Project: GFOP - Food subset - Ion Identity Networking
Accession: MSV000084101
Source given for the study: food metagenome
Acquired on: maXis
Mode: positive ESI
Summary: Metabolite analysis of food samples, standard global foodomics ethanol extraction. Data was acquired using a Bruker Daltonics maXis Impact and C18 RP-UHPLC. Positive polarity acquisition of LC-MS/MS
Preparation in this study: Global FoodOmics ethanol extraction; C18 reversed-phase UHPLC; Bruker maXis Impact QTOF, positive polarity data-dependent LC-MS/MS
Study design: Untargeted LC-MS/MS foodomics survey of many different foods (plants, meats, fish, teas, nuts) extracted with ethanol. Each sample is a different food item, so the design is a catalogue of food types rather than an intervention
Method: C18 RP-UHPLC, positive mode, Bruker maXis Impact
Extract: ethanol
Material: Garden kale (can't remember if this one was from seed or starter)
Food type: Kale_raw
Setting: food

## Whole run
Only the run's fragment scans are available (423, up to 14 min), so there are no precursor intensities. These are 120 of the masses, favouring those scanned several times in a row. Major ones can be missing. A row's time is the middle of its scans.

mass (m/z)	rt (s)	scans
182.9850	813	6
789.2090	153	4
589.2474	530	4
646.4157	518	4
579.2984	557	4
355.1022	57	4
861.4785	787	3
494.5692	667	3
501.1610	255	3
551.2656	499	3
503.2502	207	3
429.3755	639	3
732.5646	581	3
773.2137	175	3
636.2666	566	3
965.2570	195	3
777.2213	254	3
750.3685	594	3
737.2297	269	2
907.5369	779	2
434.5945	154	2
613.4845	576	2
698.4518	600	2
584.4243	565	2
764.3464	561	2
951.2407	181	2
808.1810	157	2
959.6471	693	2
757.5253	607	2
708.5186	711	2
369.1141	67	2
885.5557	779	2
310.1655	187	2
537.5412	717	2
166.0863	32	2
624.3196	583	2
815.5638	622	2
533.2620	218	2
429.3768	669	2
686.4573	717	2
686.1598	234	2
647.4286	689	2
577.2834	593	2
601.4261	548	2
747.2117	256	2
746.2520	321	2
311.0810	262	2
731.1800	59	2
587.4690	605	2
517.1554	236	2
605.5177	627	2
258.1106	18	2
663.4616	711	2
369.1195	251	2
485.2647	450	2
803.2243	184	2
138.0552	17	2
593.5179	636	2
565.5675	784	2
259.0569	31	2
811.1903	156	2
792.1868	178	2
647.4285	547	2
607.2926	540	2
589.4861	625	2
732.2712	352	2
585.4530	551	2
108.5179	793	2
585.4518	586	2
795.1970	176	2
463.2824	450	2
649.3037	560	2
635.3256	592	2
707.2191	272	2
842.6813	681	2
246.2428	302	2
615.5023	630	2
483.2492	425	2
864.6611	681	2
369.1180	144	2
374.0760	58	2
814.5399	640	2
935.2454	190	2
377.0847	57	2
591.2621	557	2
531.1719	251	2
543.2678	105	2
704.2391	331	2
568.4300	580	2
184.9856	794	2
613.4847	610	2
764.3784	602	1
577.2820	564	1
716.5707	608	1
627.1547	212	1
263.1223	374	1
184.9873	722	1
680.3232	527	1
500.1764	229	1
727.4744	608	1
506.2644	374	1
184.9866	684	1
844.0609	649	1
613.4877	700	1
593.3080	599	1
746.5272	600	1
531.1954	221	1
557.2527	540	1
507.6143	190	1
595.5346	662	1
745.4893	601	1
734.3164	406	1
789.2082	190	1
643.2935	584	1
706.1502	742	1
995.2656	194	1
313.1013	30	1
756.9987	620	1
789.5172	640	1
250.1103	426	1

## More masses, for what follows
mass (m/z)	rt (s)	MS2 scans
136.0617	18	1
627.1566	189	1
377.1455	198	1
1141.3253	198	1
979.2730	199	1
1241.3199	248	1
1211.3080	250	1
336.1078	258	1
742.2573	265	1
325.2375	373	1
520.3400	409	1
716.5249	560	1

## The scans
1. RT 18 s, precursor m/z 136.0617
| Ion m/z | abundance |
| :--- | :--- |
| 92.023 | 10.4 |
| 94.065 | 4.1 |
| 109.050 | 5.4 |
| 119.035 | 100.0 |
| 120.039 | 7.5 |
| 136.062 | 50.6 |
Adenine, C5H5N5, [M+H]+, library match (level 2). SMILES n1cnc2[nH]cnc2c1N No standard was run, so an isomer is possible. Compound class: Imidazopyrimidines.
Peak assignments: m/z 109.050 C4H5N4+ (HCN lost); m/z 119.035 C5H3N4+ (NH3 lost); m/z 136.062 C5H6N5+ precursor

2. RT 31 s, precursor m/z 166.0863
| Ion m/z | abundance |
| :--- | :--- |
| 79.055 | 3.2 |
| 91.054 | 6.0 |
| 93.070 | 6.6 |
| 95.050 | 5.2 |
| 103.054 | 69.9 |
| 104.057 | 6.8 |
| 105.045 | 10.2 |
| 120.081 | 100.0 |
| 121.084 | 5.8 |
[M+H]+ of Phenylalanine (C9H11NO2); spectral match. NC(Cc1ccccc1)C(=O)O. Class: Organic acids and derivatives / Carboxylic acids and derivatives.
Peak assignments: m/z 91.054 C7H7+ benzyl/tropylium; m/z 93.070 C7H9+ (piece *Cc1ccccc1); m/z 103.054 C8H7+ (CH5NO2 lost); m/z 120.081 C8H10N+ phenylalanine immonium

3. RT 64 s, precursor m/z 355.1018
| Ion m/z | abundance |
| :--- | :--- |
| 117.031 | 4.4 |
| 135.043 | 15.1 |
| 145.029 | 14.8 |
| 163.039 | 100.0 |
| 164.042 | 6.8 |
Neutral formula C16H18O9 ([M+H]+); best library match Chlorogenic Acid, SMILES O=C(C=Cc1ccc(O)c(O)c1)OC1CC(O)(C(=O)O)CC(O)C1O. Alternative with the same formula: Cryptochlorogenic acid (O=C(C=Cc1ccc(O)c(O)c1)OC1C(O)CC(O)(C(=O)O)CC1O). Belongs to Organooxygen compounds.
Peak assignments: m/z 135.043 C8H7O2+; m/z 145.029 C9H5O2+; m/z 163.039 C9H7O3+

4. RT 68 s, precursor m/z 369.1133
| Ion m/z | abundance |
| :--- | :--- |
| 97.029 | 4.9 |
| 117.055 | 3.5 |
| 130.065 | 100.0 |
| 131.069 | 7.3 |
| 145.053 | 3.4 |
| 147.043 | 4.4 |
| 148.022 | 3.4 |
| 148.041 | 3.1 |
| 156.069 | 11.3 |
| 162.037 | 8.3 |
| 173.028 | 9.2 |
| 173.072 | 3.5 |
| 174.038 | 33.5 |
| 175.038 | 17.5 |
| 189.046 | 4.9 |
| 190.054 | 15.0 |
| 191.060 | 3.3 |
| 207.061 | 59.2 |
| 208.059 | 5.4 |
[M+H]+ of C16H20N2O6S; best candidate, uncertain: 3-Indolylmethyldesulfoglucosinolate, OCC1OC(SC(Cc2c[nH]c3ccccc23)=NO)C(O)C(O)C1O.
Structure candidates for C16H20N2O6S [M+H]+, most likely first: 3-Indolylmethyldesulfoglucosinolate, OCC1OC(SC(Cc2c[nH]c3ccccc23)=NO)C(O)C(O)C1O, p=0.65; other, p=0.35
Peak assignments: m/z 97.029 C5H5O2+; m/z 130.065 C9H8N+; m/z 147.043 C9H7O2+; m/z 156.069 C10H8N2+•; m/z 162.037 C9H8NS+; m/z 174.038 C10H8NS+; m/z 175.038 C10H7O3+; m/z 207.061 C6H11N2O6+

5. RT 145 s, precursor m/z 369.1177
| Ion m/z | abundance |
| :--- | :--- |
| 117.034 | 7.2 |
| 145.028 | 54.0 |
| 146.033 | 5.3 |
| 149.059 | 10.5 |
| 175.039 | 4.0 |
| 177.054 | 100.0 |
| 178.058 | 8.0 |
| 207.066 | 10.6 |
[M+H]+ of C17H20O9: 3-O-Feruloylquinic acid, COc1cc(C=CC(=O)OC2CC(O)(C(=O)O)CC(O)C2O)ccc1O, or an isomer much like it. Class: Organooxygen compounds.
Structure candidates for C17H20O9 [M+H]+, most likely first: 3-O-Feruloylquinic acid, COc1cc(C=CC(=O)OC2CC(O)(C(=O)O)CC(O)C2O)ccc1O, p=0.40; COc1ccc(C=CC(=O)OC2CC(O)(C(=O)O)CC(O)C2O)cc1O, p=0.08; 4-Feruloylquinic acid, COc1cc(C=CC(=O)OC2C(O)CC(O)(C(=O)O)CC2O)ccc1O, p=0.04; other, p=0.48
Peak assignments: m/z 117.034 C8H5O+; m/z 145.028 C9H5O2+; m/z 149.059 C9H9O2+; m/z 177.054 C10H9O3+

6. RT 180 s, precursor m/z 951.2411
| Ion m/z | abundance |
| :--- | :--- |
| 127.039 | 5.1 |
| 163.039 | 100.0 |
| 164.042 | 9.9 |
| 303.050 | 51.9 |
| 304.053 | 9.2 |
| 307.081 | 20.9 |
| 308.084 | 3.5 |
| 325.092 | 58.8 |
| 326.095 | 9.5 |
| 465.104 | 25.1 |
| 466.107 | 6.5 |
[M+H]+ of C42H46O25; a weak lead is O=C(C=Cc1ccc(O)c(O)c1)OCC1OC(OC2C(Oc3c(-c4ccc(O)c(O)c4)oc4cc(OC5OC(CO)C(O)C(O)C5O)cc(O)c4c3=O)OC(CO)C(O)C2O)C(O)C(O)C1O or something close to it. Class: Flavonoids.
Structure candidates for C42H46O25 [M+H]+, most likely first: O=C(C=Cc1ccc(O)c(O)c1)OCC1OC(OC2C(Oc3c(-c4ccc(O)c(O)c4)oc4cc(OC5OC(CO)C(O)C(O)C5O)cc(O)c4c3=O)OC(CO)C(O)C2O)C(O)C(O)C1O, p=0.17; Quercetin 3-(2-caffeoylsophoroside) 7-glucoside, O=C(C=Cc1ccc(O)c(O)c1)OC1C(OC2C(Oc3c(-c4ccc(O)c(O)c4)oc4cc(OC5OC(CO)C(O)C(O)C5O)cc(O)c4c3=O)OC(CO)C(O)C2O)OC(CO)C(O)C1O, p=0.08; O=C(C=Cc1ccc(O)c(O)c1)OCC1OC(Oc2c(-c3ccc(O)c(O)c3)oc3cc(OC4OC(CO)C(O)C(O)C4O)cc(O)c3c2=O)C(OC2OC(CO)C(O)C(O)C2O)C(O)C1O (in silico), p=0.04; other, p=0.71
Peak assignments: m/z 127.039 C6H7O3+; m/z 163.039 C9H7O3+; m/z 303.050 C15H11O7+; m/z 307.081 C15H15O7+; m/z 325.092 C15H17O8+; m/z 465.104 C21H21O12+

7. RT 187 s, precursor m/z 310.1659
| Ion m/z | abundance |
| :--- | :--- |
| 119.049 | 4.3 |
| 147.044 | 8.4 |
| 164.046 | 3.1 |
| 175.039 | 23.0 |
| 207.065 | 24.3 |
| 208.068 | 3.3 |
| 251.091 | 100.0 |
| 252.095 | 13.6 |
[M]+, C16H24NO5, COc1cc(C=CC(=O)OCC[N+](C)(C)C)cc(OC)c1O, Sinapine [level 2] Regioisomers cannot be ruled out by MS2. Belongs to Cinnamic acids and derivatives.
Peak assignments: m/z 119.049 C8H7O+; m/z 147.044 C9H7O2+ coumaroyl acylium; m/z 207.065 C11H11O4+ (piece *C(=O)C=Cc1cc(OC)c(O)c(OC)c1); m/z 251.091 C13H15O5+ (piece *CCOC(=O)C=Cc1cc(OC)c(O)c(OC)c1)

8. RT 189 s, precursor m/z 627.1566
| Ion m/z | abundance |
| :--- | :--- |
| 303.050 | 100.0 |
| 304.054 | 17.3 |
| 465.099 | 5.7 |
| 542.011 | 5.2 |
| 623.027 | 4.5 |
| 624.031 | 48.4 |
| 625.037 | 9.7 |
[M+H]+ of C27H30O17; a weak lead is Quercetin-3,4'-O-di-beta-glucoside, O=c1c(OC2OC(CO)C(O)C(O)C2O)c(-c2ccc(OC3OC(CO)C(O)C(O)C3O)c(O)c2)oc2cc(O)cc(O)c12 or something close to it. Another ion of the same compound would help confirm this.
Peak assignments: m/z 303.050 C15H11O7+

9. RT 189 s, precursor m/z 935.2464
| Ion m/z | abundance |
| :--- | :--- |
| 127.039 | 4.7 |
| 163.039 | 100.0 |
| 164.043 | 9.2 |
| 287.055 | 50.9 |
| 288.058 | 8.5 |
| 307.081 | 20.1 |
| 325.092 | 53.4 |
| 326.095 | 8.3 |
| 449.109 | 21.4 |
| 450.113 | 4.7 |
[M+H]+ of C42H46O24; a weak lead is O=C(C=Cc1ccc(O)c(O)c1)OC1C(OC2C(Oc3c(-c4ccc(O)cc4)oc4cc(OC5OC(CO)C(O)C(O)C5O)cc(O)c4c3=O)OC(CO)C(O)C2O)OC(CO)C(O)C1O or something close to it. Class: Flavonoids.
Structure candidates for C42H46O24 [M+H]+, most likely first: O=C(C=Cc1ccc(O)c(O)c1)OC1C(OC2C(Oc3c(-c4ccc(O)cc4)oc4cc(OC5OC(CO)C(O)C(O)C5O)cc(O)c4c3=O)OC(CO)C(O)C2O)OC(CO)C(O)C1O, p=0.36; O=C(C=Cc1ccc(O)c(O)c1)OC1C(O)C(CO)OC(OC2C(Oc3c(-c4ccc(O)cc4)oc4cc(OC5OC(CO)C(O)C(O)C5O)cc(O)c4c3=O)OC(CO)C(O)C2O)C1O, p=0.06; O=C(C=Cc1ccc(O)c(O)c1)OCC1OC(OC2C(Oc3c(-c4ccc(O)cc4)oc4cc(OC5OC(CO)C(O)C(O)C5O)cc(O)c4c3=O)OC(CO)C(O)C2O)C(O)C(O)C1O, p=0.06; O=C(C=Cc1ccc(O)c(O)c1)OCC1OC(Oc2c(-c3ccc(O)cc3)oc3cc(OC4OC(CO)C(O)C(O)C4O)cc(O)c3c2=O)C(OC2OC(CO)C(O)C(O)C2O)C(O)C1O, p=0.06; other, p=0.46
Peak assignments: m/z 127.039 C6H7O3+; m/z 163.039 C9H7O3+; m/z 287.055 C15H11O6+; m/z 307.081 C15H15O7+; m/z 325.092 C15H17O8+; m/z 449.109 C21H21O11+

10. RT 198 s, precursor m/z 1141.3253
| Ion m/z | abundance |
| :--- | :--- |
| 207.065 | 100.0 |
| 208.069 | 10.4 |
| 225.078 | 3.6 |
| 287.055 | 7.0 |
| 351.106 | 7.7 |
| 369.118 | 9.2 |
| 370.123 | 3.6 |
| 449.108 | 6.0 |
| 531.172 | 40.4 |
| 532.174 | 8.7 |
[M+H]+ of C50H60O30; a weak lead is COc1cc(C=CC(=O)OC2C(OC3C(Oc4c(-c5ccc(O)cc5)oc5cc(OC6OC(CO)C(OC7OC(CO)C(O)C(O)C7O)C(O)C6O)cc(O)c5c4=O)OC(CO)C(O)C3O)OC(CO)C(O)C2O)cc(OC)c1O or something close to it.
Peak assignments: m/z 207.065 C11H11O4+; m/z 287.055 C15H11O6+; m/z 351.106 C17H19O8+; m/z 369.118 C17H21O9+; m/z 449.108 C21H21O11+

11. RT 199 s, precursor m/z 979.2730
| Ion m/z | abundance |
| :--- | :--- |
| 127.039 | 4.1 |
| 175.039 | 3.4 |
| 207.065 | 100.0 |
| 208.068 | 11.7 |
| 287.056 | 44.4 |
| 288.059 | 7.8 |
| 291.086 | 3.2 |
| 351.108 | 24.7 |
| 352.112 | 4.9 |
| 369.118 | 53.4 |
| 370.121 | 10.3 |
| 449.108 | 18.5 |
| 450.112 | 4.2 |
[M+H]+ of C44H50O25; a weak lead is COc1cc(C=CC(=O)OC2C(OC3C(Oc4c(-c5ccc(O)cc5)oc5cc(OC6OC(CO)C(O)C(O)C6O)cc(O)c5c4=O)OC(CO)C(O)C3O)OC(CO)C(O)C2O)cc(OC)c1O or something close to it. Class: Flavonoids.
Structure candidates for C44H50O25 [M+H]+, most likely first: COc1cc(C=CC(=O)OC2C(OC3C(Oc4c(-c5ccc(O)cc5)oc5cc(OC6OC(CO)C(O)C(O)C6O)cc(O)c5c4=O)OC(CO)C(O)C3O)OC(CO)C(O)C2O)cc(OC)c1O, p=0.11; COc1cc(C=CC(=O)OC2C(Oc3c(-c4ccc(O)cc4)oc4cc(OC5OC(CO)C(O)C(O)C5OC5OC(CO)C(O)C(O)C5O)cc(O)c4c3=O)OC(CO)C(O)C2O)cc(OC)c1O, p=0.10; COc1cc(C=CC(=O)OCC2OC(OC3C(Oc4c(-c5ccc(O)cc5)oc5cc(OC6OC(CO)C(O)C(O)C6O)cc(O)c5c4=O)OC(CO)C(O)C3O)C(O)C(O)C2O)cc(OC)c1O, p=0.04; other, p=0.75
Peak assignments: m/z 127.039 C6H7O3+; m/z 207.065 C11H11O4+; m/z 287.056 C15H11O6+; m/z 351.108 C17H19O8+; m/z 369.118 C17H21O9+; m/z 449.108 C21H21O11+

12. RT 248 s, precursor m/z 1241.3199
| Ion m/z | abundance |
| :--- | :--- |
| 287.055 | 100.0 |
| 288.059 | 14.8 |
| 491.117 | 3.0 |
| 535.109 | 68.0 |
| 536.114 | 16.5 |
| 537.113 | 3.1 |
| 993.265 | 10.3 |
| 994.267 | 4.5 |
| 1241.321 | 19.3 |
[M]+ of C57H61O31; a weak lead is COc1cc(C=CC(=O)OCC2OC(Oc3cc4c(OC5OC(COC(=O)CC(=O)O)C(O)C(O)C5O)cc(O)cc4[o+]c3-c3ccc(O)c(O)c3)C(OC3OC(CO)C(O)C(O)C3OC(=O)C=Cc3cc(OC)c(O)c(OC)c3)C(O)C2O)ccc1O or something close to it.
Structure candidates for C57H61O31 [M]+, most likely first: COc1cc(C=CC(=O)OCC2OC(Oc3cc4c(OC5OC(COC(=O)CC(=O)O)C(O)C(O)C5O)cc(O)cc4[o+]c3-c3ccc(O)c(O)c3)C(OC3OC(CO)C(O)C(O)C3OC(=O)C=Cc3cc(OC)c(O)c(OC)c3)C(O)C2O)ccc1O, p=0.39; other, p=0.61
Peak assignments: m/z 287.055 C15H11O6+; m/z 993.265 C48H49O23+; m/z 1241.321 C57H61O31+ precursor

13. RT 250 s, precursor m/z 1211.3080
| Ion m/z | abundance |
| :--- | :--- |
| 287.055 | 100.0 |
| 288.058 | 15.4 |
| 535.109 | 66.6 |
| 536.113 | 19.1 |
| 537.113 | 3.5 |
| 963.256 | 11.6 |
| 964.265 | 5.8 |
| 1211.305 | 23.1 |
[M]+ of C56H59O30; a weak lead is COc1cc(C=CC(=O)OC2C(OC3C(Oc4cc5c(OC6OC(COC(=O)CC(=O)O)C(O)C(O)C6O)cc(O)cc5[o+]c4-c4ccc(O)c(O)c4)OC(COC(=O)C=Cc4ccc(O)cc4)C(O)C3O)OC(CO)C(O)C2O)cc(OC)c1O or something close to it.
Structure candidates for C56H59O30 [M]+, most likely first: COc1cc(C=CC(=O)OC2C(OC3C(Oc4cc5c(OC6OC(COC(=O)CC(=O)O)C(O)C(O)C6O)cc(O)cc5[o+]c4-c4ccc(O)c(O)c4)OC(COC(=O)C=Cc4ccc(O)cc4)C(O)C3O)OC(CO)C(O)C2O)cc(OC)c1O, p=0.39; COc1cc(C=CC(=O)OCC2OC(Oc3cc4c(OC5OC(COC(=O)CC(=O)O)C(O)C(O)C5O)cc(O)cc4[o+]c3-c3ccc(O)c(O)c3)C(OC3OCC(O)C(O)C3OC(=O)C=Cc3cc(OC)c(O)c(OC)c3)C(O)C2O)ccc1O, p=0.31; other, p=0.30
Peak assignments: m/z 287.055 C15H11O6+; m/z 963.256 C47H47O22+; m/z 1211.305 C56H59O30+ precursor

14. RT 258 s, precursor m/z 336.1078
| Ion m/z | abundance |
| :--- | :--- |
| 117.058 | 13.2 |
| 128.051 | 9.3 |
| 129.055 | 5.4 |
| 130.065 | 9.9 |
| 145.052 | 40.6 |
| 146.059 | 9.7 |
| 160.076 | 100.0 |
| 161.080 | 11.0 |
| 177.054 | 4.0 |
[M+H]+ of C16H17NO7; a weak lead is COn1cc(CC2(O)C(=O)OC3C(O)COC32O)c2ccccc21 or something close to it.
Peak assignments: m/z 117.058 C8H7N+•; m/z 129.055 C6H9O3+; m/z 130.065 C9H8N+; m/z 145.052 C9H7NO+•; m/z 146.059 C9H8NO+; m/z 160.076 C10H10NO+

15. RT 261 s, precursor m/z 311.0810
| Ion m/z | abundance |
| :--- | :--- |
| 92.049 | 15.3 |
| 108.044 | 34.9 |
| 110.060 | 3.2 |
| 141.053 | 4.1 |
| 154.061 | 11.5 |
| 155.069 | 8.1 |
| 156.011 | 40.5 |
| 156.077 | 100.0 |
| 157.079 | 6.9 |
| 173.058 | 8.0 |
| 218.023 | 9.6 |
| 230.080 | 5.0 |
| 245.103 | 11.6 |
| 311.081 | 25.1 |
Likely Sulfadimethoxine, COc1cc(NS(=O)(=O)c2ccc(N)cc2)nc(OC)n1 (C12H14N4O4S, [M+H]+). Class: Benzene and substituted derivatives.
Structure candidates for C12H14N4O4S [M+H]+, most likely first: Sulfadimethoxine, COc1cc(NS(=O)(=O)c2ccc(N)cc2)nc(OC)n1, p=0.79; sulphamoprine, COc1cc(OC)nc(NS(=O)(=O)c2ccc(N)cc2)n1, p=0.09; Sulfadoxine, COc1ncnc(NS(=O)(=O)c2ccc(N)cc2)c1OC, p=0.05; other, p=0.07
Peak assignments: m/z 92.049 C6H6N+ (piece *c1ccc(N)cc1); m/z 108.044 C6H6NO+; m/z 154.061 C6H8N3O2+ (piece *Nc1cc(OC)nc(OC)n1); m/z 156.011 C6H6NO2S+ (piece *S(=O)(=O)c1ccc(N)cc1); m/z 156.077 C6H10N3O2+ (piece *Nc1cc(OC)nc(OC)n1); m/z 218.023 C6H8N3O4S+ (piece *S(=O)(=O)Nc1cc(OC)nc(OC)n1); m/z 245.103 C12H13N4O2+ (H2O2S lost); m/z 311.081 C12H15N4O4S+ precursor

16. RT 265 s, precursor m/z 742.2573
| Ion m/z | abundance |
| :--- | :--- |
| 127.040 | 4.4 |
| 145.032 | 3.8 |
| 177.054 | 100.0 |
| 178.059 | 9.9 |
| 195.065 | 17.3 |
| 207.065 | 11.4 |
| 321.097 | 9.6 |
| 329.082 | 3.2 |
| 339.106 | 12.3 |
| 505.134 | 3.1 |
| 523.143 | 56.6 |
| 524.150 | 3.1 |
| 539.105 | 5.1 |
[M+NH4]+ of C33H40O18; a weak lead is COc1cc(C=CC(=O)OC2OC(COC3OC(COC(=O)C=Cc4cc(OC)c(O)c(OC)c4)C(O)C(O)C3O)C(O)C(O)C2O)ccc1O or something close to it.
Peak assignments: m/z 127.040 C6H7O3+; m/z 177.054 C10H9O3+; m/z 195.065 C10H11O4+; m/z 207.065 C11H11O4+; m/z 321.097 C16H17O7+; m/z 339.106 C16H19O8+; m/z 523.143 C24H27O13+

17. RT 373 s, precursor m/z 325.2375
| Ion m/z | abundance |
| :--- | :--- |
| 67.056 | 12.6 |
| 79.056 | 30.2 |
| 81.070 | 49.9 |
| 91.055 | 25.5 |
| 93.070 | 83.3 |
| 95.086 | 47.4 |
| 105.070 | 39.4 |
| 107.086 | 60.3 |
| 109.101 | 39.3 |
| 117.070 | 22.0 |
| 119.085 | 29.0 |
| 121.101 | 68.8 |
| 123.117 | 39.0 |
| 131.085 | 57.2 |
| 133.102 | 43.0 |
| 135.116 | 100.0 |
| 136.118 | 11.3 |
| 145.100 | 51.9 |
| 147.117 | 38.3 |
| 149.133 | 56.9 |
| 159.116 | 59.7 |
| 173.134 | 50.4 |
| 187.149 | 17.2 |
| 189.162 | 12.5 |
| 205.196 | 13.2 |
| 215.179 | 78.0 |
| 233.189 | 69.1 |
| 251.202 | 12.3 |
Probably MG 16:3, C19H32O4, as [M+H]+.
Peak assignments: m/z 81.070 C6H9+; m/z 93.070 C7H9+; m/z 95.086 C7H11+; m/z 105.070 C8H9+; m/z 107.086 C8H11+; m/z 109.101 C8H13+; m/z 117.070 C9H9+; m/z 119.085 C9H11+; m/z 121.101 C9H13+; m/z 123.117 C9H15+; m/z 131.085 C10H11+; m/z 135.116 C10H15+; m/z 145.100 C11H13+; m/z 147.117 C11H15+; m/z 149.133 C11H17+; m/z 159.116 C12H15+; m/z 205.196 C15H25+; m/z 215.179 C16H23+; m/z 233.189 C16H25O+ (C3H8O3 lost)

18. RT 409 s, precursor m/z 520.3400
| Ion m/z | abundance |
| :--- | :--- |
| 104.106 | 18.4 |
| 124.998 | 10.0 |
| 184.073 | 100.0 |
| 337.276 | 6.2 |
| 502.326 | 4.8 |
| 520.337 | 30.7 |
[M+H]+ of LPC 18:2, C26H50NO7P (rule-based lipid annotation).
Peak assignments: m/z 104.106 C5H14NO+; m/z 184.073 C5H15NO4P+; m/z 520.337 C26H51NO7P+ precursor

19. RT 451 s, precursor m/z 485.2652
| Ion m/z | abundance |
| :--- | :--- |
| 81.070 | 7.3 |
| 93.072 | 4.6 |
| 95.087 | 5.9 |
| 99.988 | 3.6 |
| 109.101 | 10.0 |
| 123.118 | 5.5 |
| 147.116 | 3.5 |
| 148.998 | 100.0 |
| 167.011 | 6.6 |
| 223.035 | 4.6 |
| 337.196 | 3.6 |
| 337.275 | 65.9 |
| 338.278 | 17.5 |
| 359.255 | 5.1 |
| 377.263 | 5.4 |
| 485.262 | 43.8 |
[M+Na]+ of C23H43O7P; a weak lead is CCCCCC=CCC=CCCCCCCCC(=O)OCC(O)COP(=O)(O)OCC or something close to it. Class: Glycerophospholipids.
Structure candidates for C23H43O7P [M+Na]+, most likely first: CCCCCC=CCC=CCCCCCCCC(=O)OCC(O)COP(=O)(O)OCC, p=0.35; CCCCCC=CCC=CCCCCCCCC(=O)OCC(O)COP(=O)(OC)OC (in silico), p=0.07; other, p=0.58
Peak assignments: m/z 81.070 C6H9+; m/z 109.101 C8H13+; m/z 148.998 C2H7NaO4P+; m/z 223.035 C5H13NaO6P+; m/z 337.275 C21H37O3+; m/z 359.255 C21H36NaO3+; m/z 485.262 C23H43NaO7P+ precursor

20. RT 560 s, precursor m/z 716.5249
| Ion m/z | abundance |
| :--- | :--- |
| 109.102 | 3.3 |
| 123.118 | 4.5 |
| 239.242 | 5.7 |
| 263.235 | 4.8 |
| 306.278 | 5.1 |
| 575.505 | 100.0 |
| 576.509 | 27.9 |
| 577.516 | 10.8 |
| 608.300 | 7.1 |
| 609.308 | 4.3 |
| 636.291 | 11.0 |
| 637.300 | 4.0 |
phosphatidylethanolamine; PE 34:2; C39H74NO8P; [M+H]+.
Peak assignments: m/z 306.278 C20H36NO+; m/z 575.505 C37H67O4+; m/z 577.516 C37H69O4+

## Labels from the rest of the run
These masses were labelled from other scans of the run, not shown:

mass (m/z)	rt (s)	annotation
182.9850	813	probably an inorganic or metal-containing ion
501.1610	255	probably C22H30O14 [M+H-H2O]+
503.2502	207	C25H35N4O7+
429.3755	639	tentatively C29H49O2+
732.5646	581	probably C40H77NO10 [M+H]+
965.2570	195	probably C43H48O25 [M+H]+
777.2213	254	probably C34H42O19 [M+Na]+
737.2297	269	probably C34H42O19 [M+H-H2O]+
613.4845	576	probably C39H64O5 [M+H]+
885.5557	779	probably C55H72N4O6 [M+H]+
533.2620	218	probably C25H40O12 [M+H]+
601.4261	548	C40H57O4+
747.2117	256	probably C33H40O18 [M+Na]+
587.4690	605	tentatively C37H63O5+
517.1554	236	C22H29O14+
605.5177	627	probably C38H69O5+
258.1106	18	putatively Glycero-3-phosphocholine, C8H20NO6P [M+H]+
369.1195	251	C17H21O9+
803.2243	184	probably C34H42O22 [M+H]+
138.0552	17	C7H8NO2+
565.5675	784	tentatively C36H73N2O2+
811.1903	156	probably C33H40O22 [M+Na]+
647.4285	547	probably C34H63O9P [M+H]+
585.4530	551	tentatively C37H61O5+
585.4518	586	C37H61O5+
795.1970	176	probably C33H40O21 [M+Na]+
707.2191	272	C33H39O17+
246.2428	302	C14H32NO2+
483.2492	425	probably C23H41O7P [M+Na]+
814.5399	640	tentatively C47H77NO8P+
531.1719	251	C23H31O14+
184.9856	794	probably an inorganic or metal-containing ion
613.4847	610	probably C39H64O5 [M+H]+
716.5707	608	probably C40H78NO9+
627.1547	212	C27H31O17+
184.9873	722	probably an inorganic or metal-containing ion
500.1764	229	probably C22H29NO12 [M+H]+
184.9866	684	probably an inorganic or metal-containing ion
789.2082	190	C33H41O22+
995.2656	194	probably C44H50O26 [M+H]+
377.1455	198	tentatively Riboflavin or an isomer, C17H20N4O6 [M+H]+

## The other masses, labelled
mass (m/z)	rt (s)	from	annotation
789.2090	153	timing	probably [M+H]+ of the molecule that gives 811.1903 (C33H40O22)
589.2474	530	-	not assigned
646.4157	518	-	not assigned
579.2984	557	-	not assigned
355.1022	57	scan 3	putatively Chlorogenic Acid or an isomer, C16H18O9 [M+H]+
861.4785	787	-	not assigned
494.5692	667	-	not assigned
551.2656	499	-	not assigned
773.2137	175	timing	probably [M+H]+ of the molecule that gives 795.1970 (C33H40O21)
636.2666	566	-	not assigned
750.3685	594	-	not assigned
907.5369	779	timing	probably [M+Na]+ of the molecule that gives 885.5557 (C55H72N4O6)
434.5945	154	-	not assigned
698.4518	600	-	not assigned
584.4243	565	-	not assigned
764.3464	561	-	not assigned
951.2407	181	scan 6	tentatively O=C(C=Cc1ccc(O)c(O)c1)OCC1OC(OC2C(Oc3c(-c4ccc(O)c(O)c4)oc4cc(OC5OC(CO)C(O)C(O)C5O)cc(O)c4c3=O)OC(CO)C(O)C2O)C(O)C(O)C1O or an isomer, C42H46O25 [M+H]+
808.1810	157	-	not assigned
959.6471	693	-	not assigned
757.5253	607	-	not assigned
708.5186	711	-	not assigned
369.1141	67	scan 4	tentatively 3-Indolylmethyldesulfoglucosinolate, C16H20N2O6S [M+H]+
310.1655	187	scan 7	putatively Sinapine, C16H24NO5 [M]+
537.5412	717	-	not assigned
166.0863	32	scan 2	putatively Phenylalanine, C9H11NO2 [M+H]+
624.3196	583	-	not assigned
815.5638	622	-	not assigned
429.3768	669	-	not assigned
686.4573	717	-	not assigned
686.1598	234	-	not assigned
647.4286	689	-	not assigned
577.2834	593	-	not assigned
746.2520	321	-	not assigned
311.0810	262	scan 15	likely Sulfadimethoxine, C12H14N4O4S [M+H]+, often an added standard
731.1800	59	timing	probably [2M+Na]+ of the molecule that gives 355.1022 (putatively Chlorogenic Acid or an isomer)
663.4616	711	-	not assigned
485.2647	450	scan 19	tentatively CCCCCC=CCC=CCCCCCCCC(=O)OCC(O)COP(=O)(O)OCC or an isomer, C23H43O7P [M+Na]+
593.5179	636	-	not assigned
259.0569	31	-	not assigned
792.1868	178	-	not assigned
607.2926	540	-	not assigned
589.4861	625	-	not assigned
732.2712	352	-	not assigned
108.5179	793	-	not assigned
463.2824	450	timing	probably [M+H]+ of the molecule that gives 485.2647 (tentatively CCCCCC=CCC=CCCCCCCCC(=O)OCC(O)COP(=O)(O)OCC or an isomer)
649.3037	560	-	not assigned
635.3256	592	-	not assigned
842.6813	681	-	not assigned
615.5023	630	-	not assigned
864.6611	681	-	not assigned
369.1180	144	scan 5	3-O-Feruloylquinic acid or an isomer, C17H20O9 [M+H]+
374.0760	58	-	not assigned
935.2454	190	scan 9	tentatively O=C(C=Cc1ccc(O)c(O)c1)OC1C(OC2C(Oc3c(-c4ccc(O)cc4)oc4cc(OC5OC(CO)C(O)C(O)C5O)cc(O)c4c3=O)OC(CO)C(O)C2O)OC(CO)C(O)C1O or an isomer, C42H46O24 [M+H]+
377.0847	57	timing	probably [M+Na]+ of the molecule that gives 355.1022 (putatively Chlorogenic Acid or an isomer)
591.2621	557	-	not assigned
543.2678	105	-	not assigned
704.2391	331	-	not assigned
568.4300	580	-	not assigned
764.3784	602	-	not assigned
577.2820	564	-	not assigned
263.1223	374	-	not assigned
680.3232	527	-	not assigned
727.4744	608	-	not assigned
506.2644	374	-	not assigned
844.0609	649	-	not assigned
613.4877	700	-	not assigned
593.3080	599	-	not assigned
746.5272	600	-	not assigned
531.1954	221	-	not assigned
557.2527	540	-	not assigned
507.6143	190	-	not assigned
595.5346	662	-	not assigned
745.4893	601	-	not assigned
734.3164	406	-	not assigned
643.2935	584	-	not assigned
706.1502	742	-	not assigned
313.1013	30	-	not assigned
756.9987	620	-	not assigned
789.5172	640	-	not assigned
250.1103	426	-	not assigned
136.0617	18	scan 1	putatively Adenine, C5H5N5 [M+H]+
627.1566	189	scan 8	tentatively Quercetin-3,4'-O-di-beta-glucoside or an isomer, C27H30O17 [M+H]+
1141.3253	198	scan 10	tentatively COc1cc(C=CC(=O)OC2C(OC3C(Oc4c(-c5ccc(O)cc5)oc5cc(OC6OC(CO)C(OC7OC(CO)C(O)C(O)C7O)C(O)C6O)cc(O)c5c4=O)OC(CO)C(O)C3O)OC(CO)C(O)C2O)cc(OC)c1O or an isomer, C50H60O30 [M+H]+
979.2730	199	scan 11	tentatively COc1cc(C=CC(=O)OC2C(OC3C(Oc4c(-c5ccc(O)cc5)oc5cc(OC6OC(CO)C(O)C(O)C6O)cc(O)c5c4=O)OC(CO)C(O)C3O)OC(CO)C(O)C2O)cc(OC)c1O or an isomer, C44H50O25 [M+H]+
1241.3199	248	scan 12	tentatively COc1cc(C=CC(=O)OCC2OC(Oc3cc4c(OC5OC(COC(=O)CC(=O)O)C(O)C(O)C5O)cc(O)cc4[o+]c3-c3ccc(O)c(O)c3)C(OC3OC(CO)C(O)C(O)C3OC(=O)C=Cc3cc(OC)c(O)c(OC)c3)C(O)C2O)ccc1O or an isomer, C57H61O31 [M]+
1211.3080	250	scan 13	tentatively COc1cc(C=CC(=O)OC2C(OC3C(Oc4cc5c(OC6OC(COC(=O)CC(=O)O)C(O)C(O)C6O)cc(O)cc5[o+]c4-c4ccc(O)c(O)c4)OC(COC(=O)C=Cc4ccc(O)cc4)C(O)C3O)OC(CO)C(O)C2O)cc(OC)c1O or an isomer, C56H59O30 [M]+
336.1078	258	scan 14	tentatively COn1cc(CC2(O)C(=O)OC3C(O)COC32O)c2ccccc21 or an isomer, C16H17NO7 [M+H]+
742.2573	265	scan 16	tentatively COc1cc(C=CC(=O)OC2OC(COC3OC(COC(=O)C=Cc4cc(OC)c(O)c(OC)c4)C(O)C(O)C3O)C(O)C(O)C2O)ccc1O or an isomer, C33H40O18 [M+NH4]+
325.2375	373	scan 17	likely MG 16:3, C19H32O4 [M+H]+
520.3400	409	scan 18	LPC 18:2, C26H50NO7P [M+H]+
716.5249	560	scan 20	PE 34:2, C39H74NO8P [M+H]+

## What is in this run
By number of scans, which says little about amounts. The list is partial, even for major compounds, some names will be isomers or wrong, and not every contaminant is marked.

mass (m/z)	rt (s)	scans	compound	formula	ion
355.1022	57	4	putatively Chlorogenic Acid or an isomer	C16H18O9	[M+H]+
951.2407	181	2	tentatively O=C(C=Cc1ccc(O)c(O)c1)OCC1OC(OC2C(Oc3c(-c4ccc(O)c(O)c4)oc4cc(OC5OC(CO)C(O)C(O)C5O)cc(O)c4c3=O)OC(CO)C(O)C2O)C(O)C(O)C1O or an isomer	C42H46O25	[M+H]+
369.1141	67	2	tentatively 3-Indolylmethyldesulfoglucosinolate	C16H20N2O6S	[M+H]+
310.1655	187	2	putatively Sinapine	C16H24NO5	[M]+
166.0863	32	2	putatively Phenylalanine	C9H11NO2	[M+H]+
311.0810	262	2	likely Sulfadimethoxine, often an added standard	C12H14N4O4S	[M+H]+
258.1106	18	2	putatively Glycero-3-phosphocholine	C8H20NO6P	[M+H]+
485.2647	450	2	tentatively CCCCCC=CCC=CCCCCCCCC(=O)OCC(O)COP(=O)(O)OCC or an isomer	C23H43O7P	[M+Na]+
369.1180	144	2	3-O-Feruloylquinic acid or an isomer	C17H20O9	[M+H]+
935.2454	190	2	tentatively O=C(C=Cc1ccc(O)c(O)c1)OC1C(OC2C(Oc3c(-c4ccc(O)cc4)oc4cc(OC5OC(CO)C(O)C(O)C5O)cc(O)c4c3=O)OC(CO)C(O)C2O)OC(CO)C(O)C1O or an isomer	C42H46O24	[M+H]+
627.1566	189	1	tentatively Quercetin-3,4'-O-di-beta-glucoside or an isomer	C27H30O17	[M+H]+
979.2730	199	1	tentatively COc1cc(C=CC(=O)OC2C(OC3C(Oc4c(-c5ccc(O)cc5)oc5cc(OC6OC(CO)C(O)C(O)C6O)cc(O)c5c4=O)OC(CO)C(O)C3O)OC(CO)C(O)C2O)cc(OC)c1O or an isomer	C44H50O25	[M+H]+
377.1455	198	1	tentatively Riboflavin or an isomer	C17H20N4O6	[M+H]+
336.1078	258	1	tentatively COn1cc(CC2(O)C(=O)OC3C(O)COC32O)c2ccccc21 or an isomer	C16H17NO7	[M+H]+
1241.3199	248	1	tentatively COc1cc(C=CC(=O)OCC2OC(Oc3cc4c(OC5OC(COC(=O)CC(=O)O)C(O)C(O)C5O)cc(O)cc4[o+]c3-c3ccc(O)c(O)c3)C(OC3OC(CO)C(O)C(O)C3OC(=O)C=Cc3cc(OC)c(O)c(OC)c3)C(O)C2O)ccc1O or an isomer	C57H61O31	[M]+
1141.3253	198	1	tentatively COc1cc(C=CC(=O)OC2C(OC3C(Oc4c(-c5ccc(O)cc5)oc5cc(OC6OC(CO)C(OC7OC(CO)C(O)C(O)C7O)C(O)C6O)cc(O)c5c4=O)OC(CO)C(O)C3O)OC(CO)C(O)C2O)cc(OC)c1O or an isomer	C50H60O30	[M+H]+
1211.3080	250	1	tentatively COc1cc(C=CC(=O)OC2C(OC3C(Oc4cc5c(OC6OC(COC(=O)CC(=O)O)C(O)C(O)C6O)cc(O)cc5[o+]c4-c4ccc(O)c(O)c4)OC(COC(=O)C=Cc4ccc(O)cc4)C(O)C3O)OC(CO)C(O)C2O)cc(OC)c1O or an isomer	C56H59O30	[M]+
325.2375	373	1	likely MG 16:3	C19H32O4	[M+H]+
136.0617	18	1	putatively Adenine	C5H5N5	[M+H]+
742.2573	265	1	tentatively COc1cc(C=CC(=O)OC2OC(COC3OC(COC(=O)C=Cc4cc(OC)c(O)c(OC)c4)C(O)C(O)C3O)C(O)C(O)C2O)ccc1O or an isomer	C33H40O18	[M+NH4]+
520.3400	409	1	LPC 18:2	C26H50NO7P	[M+H]+
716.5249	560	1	PE 34:2	C39H74NO8P	[M+H]+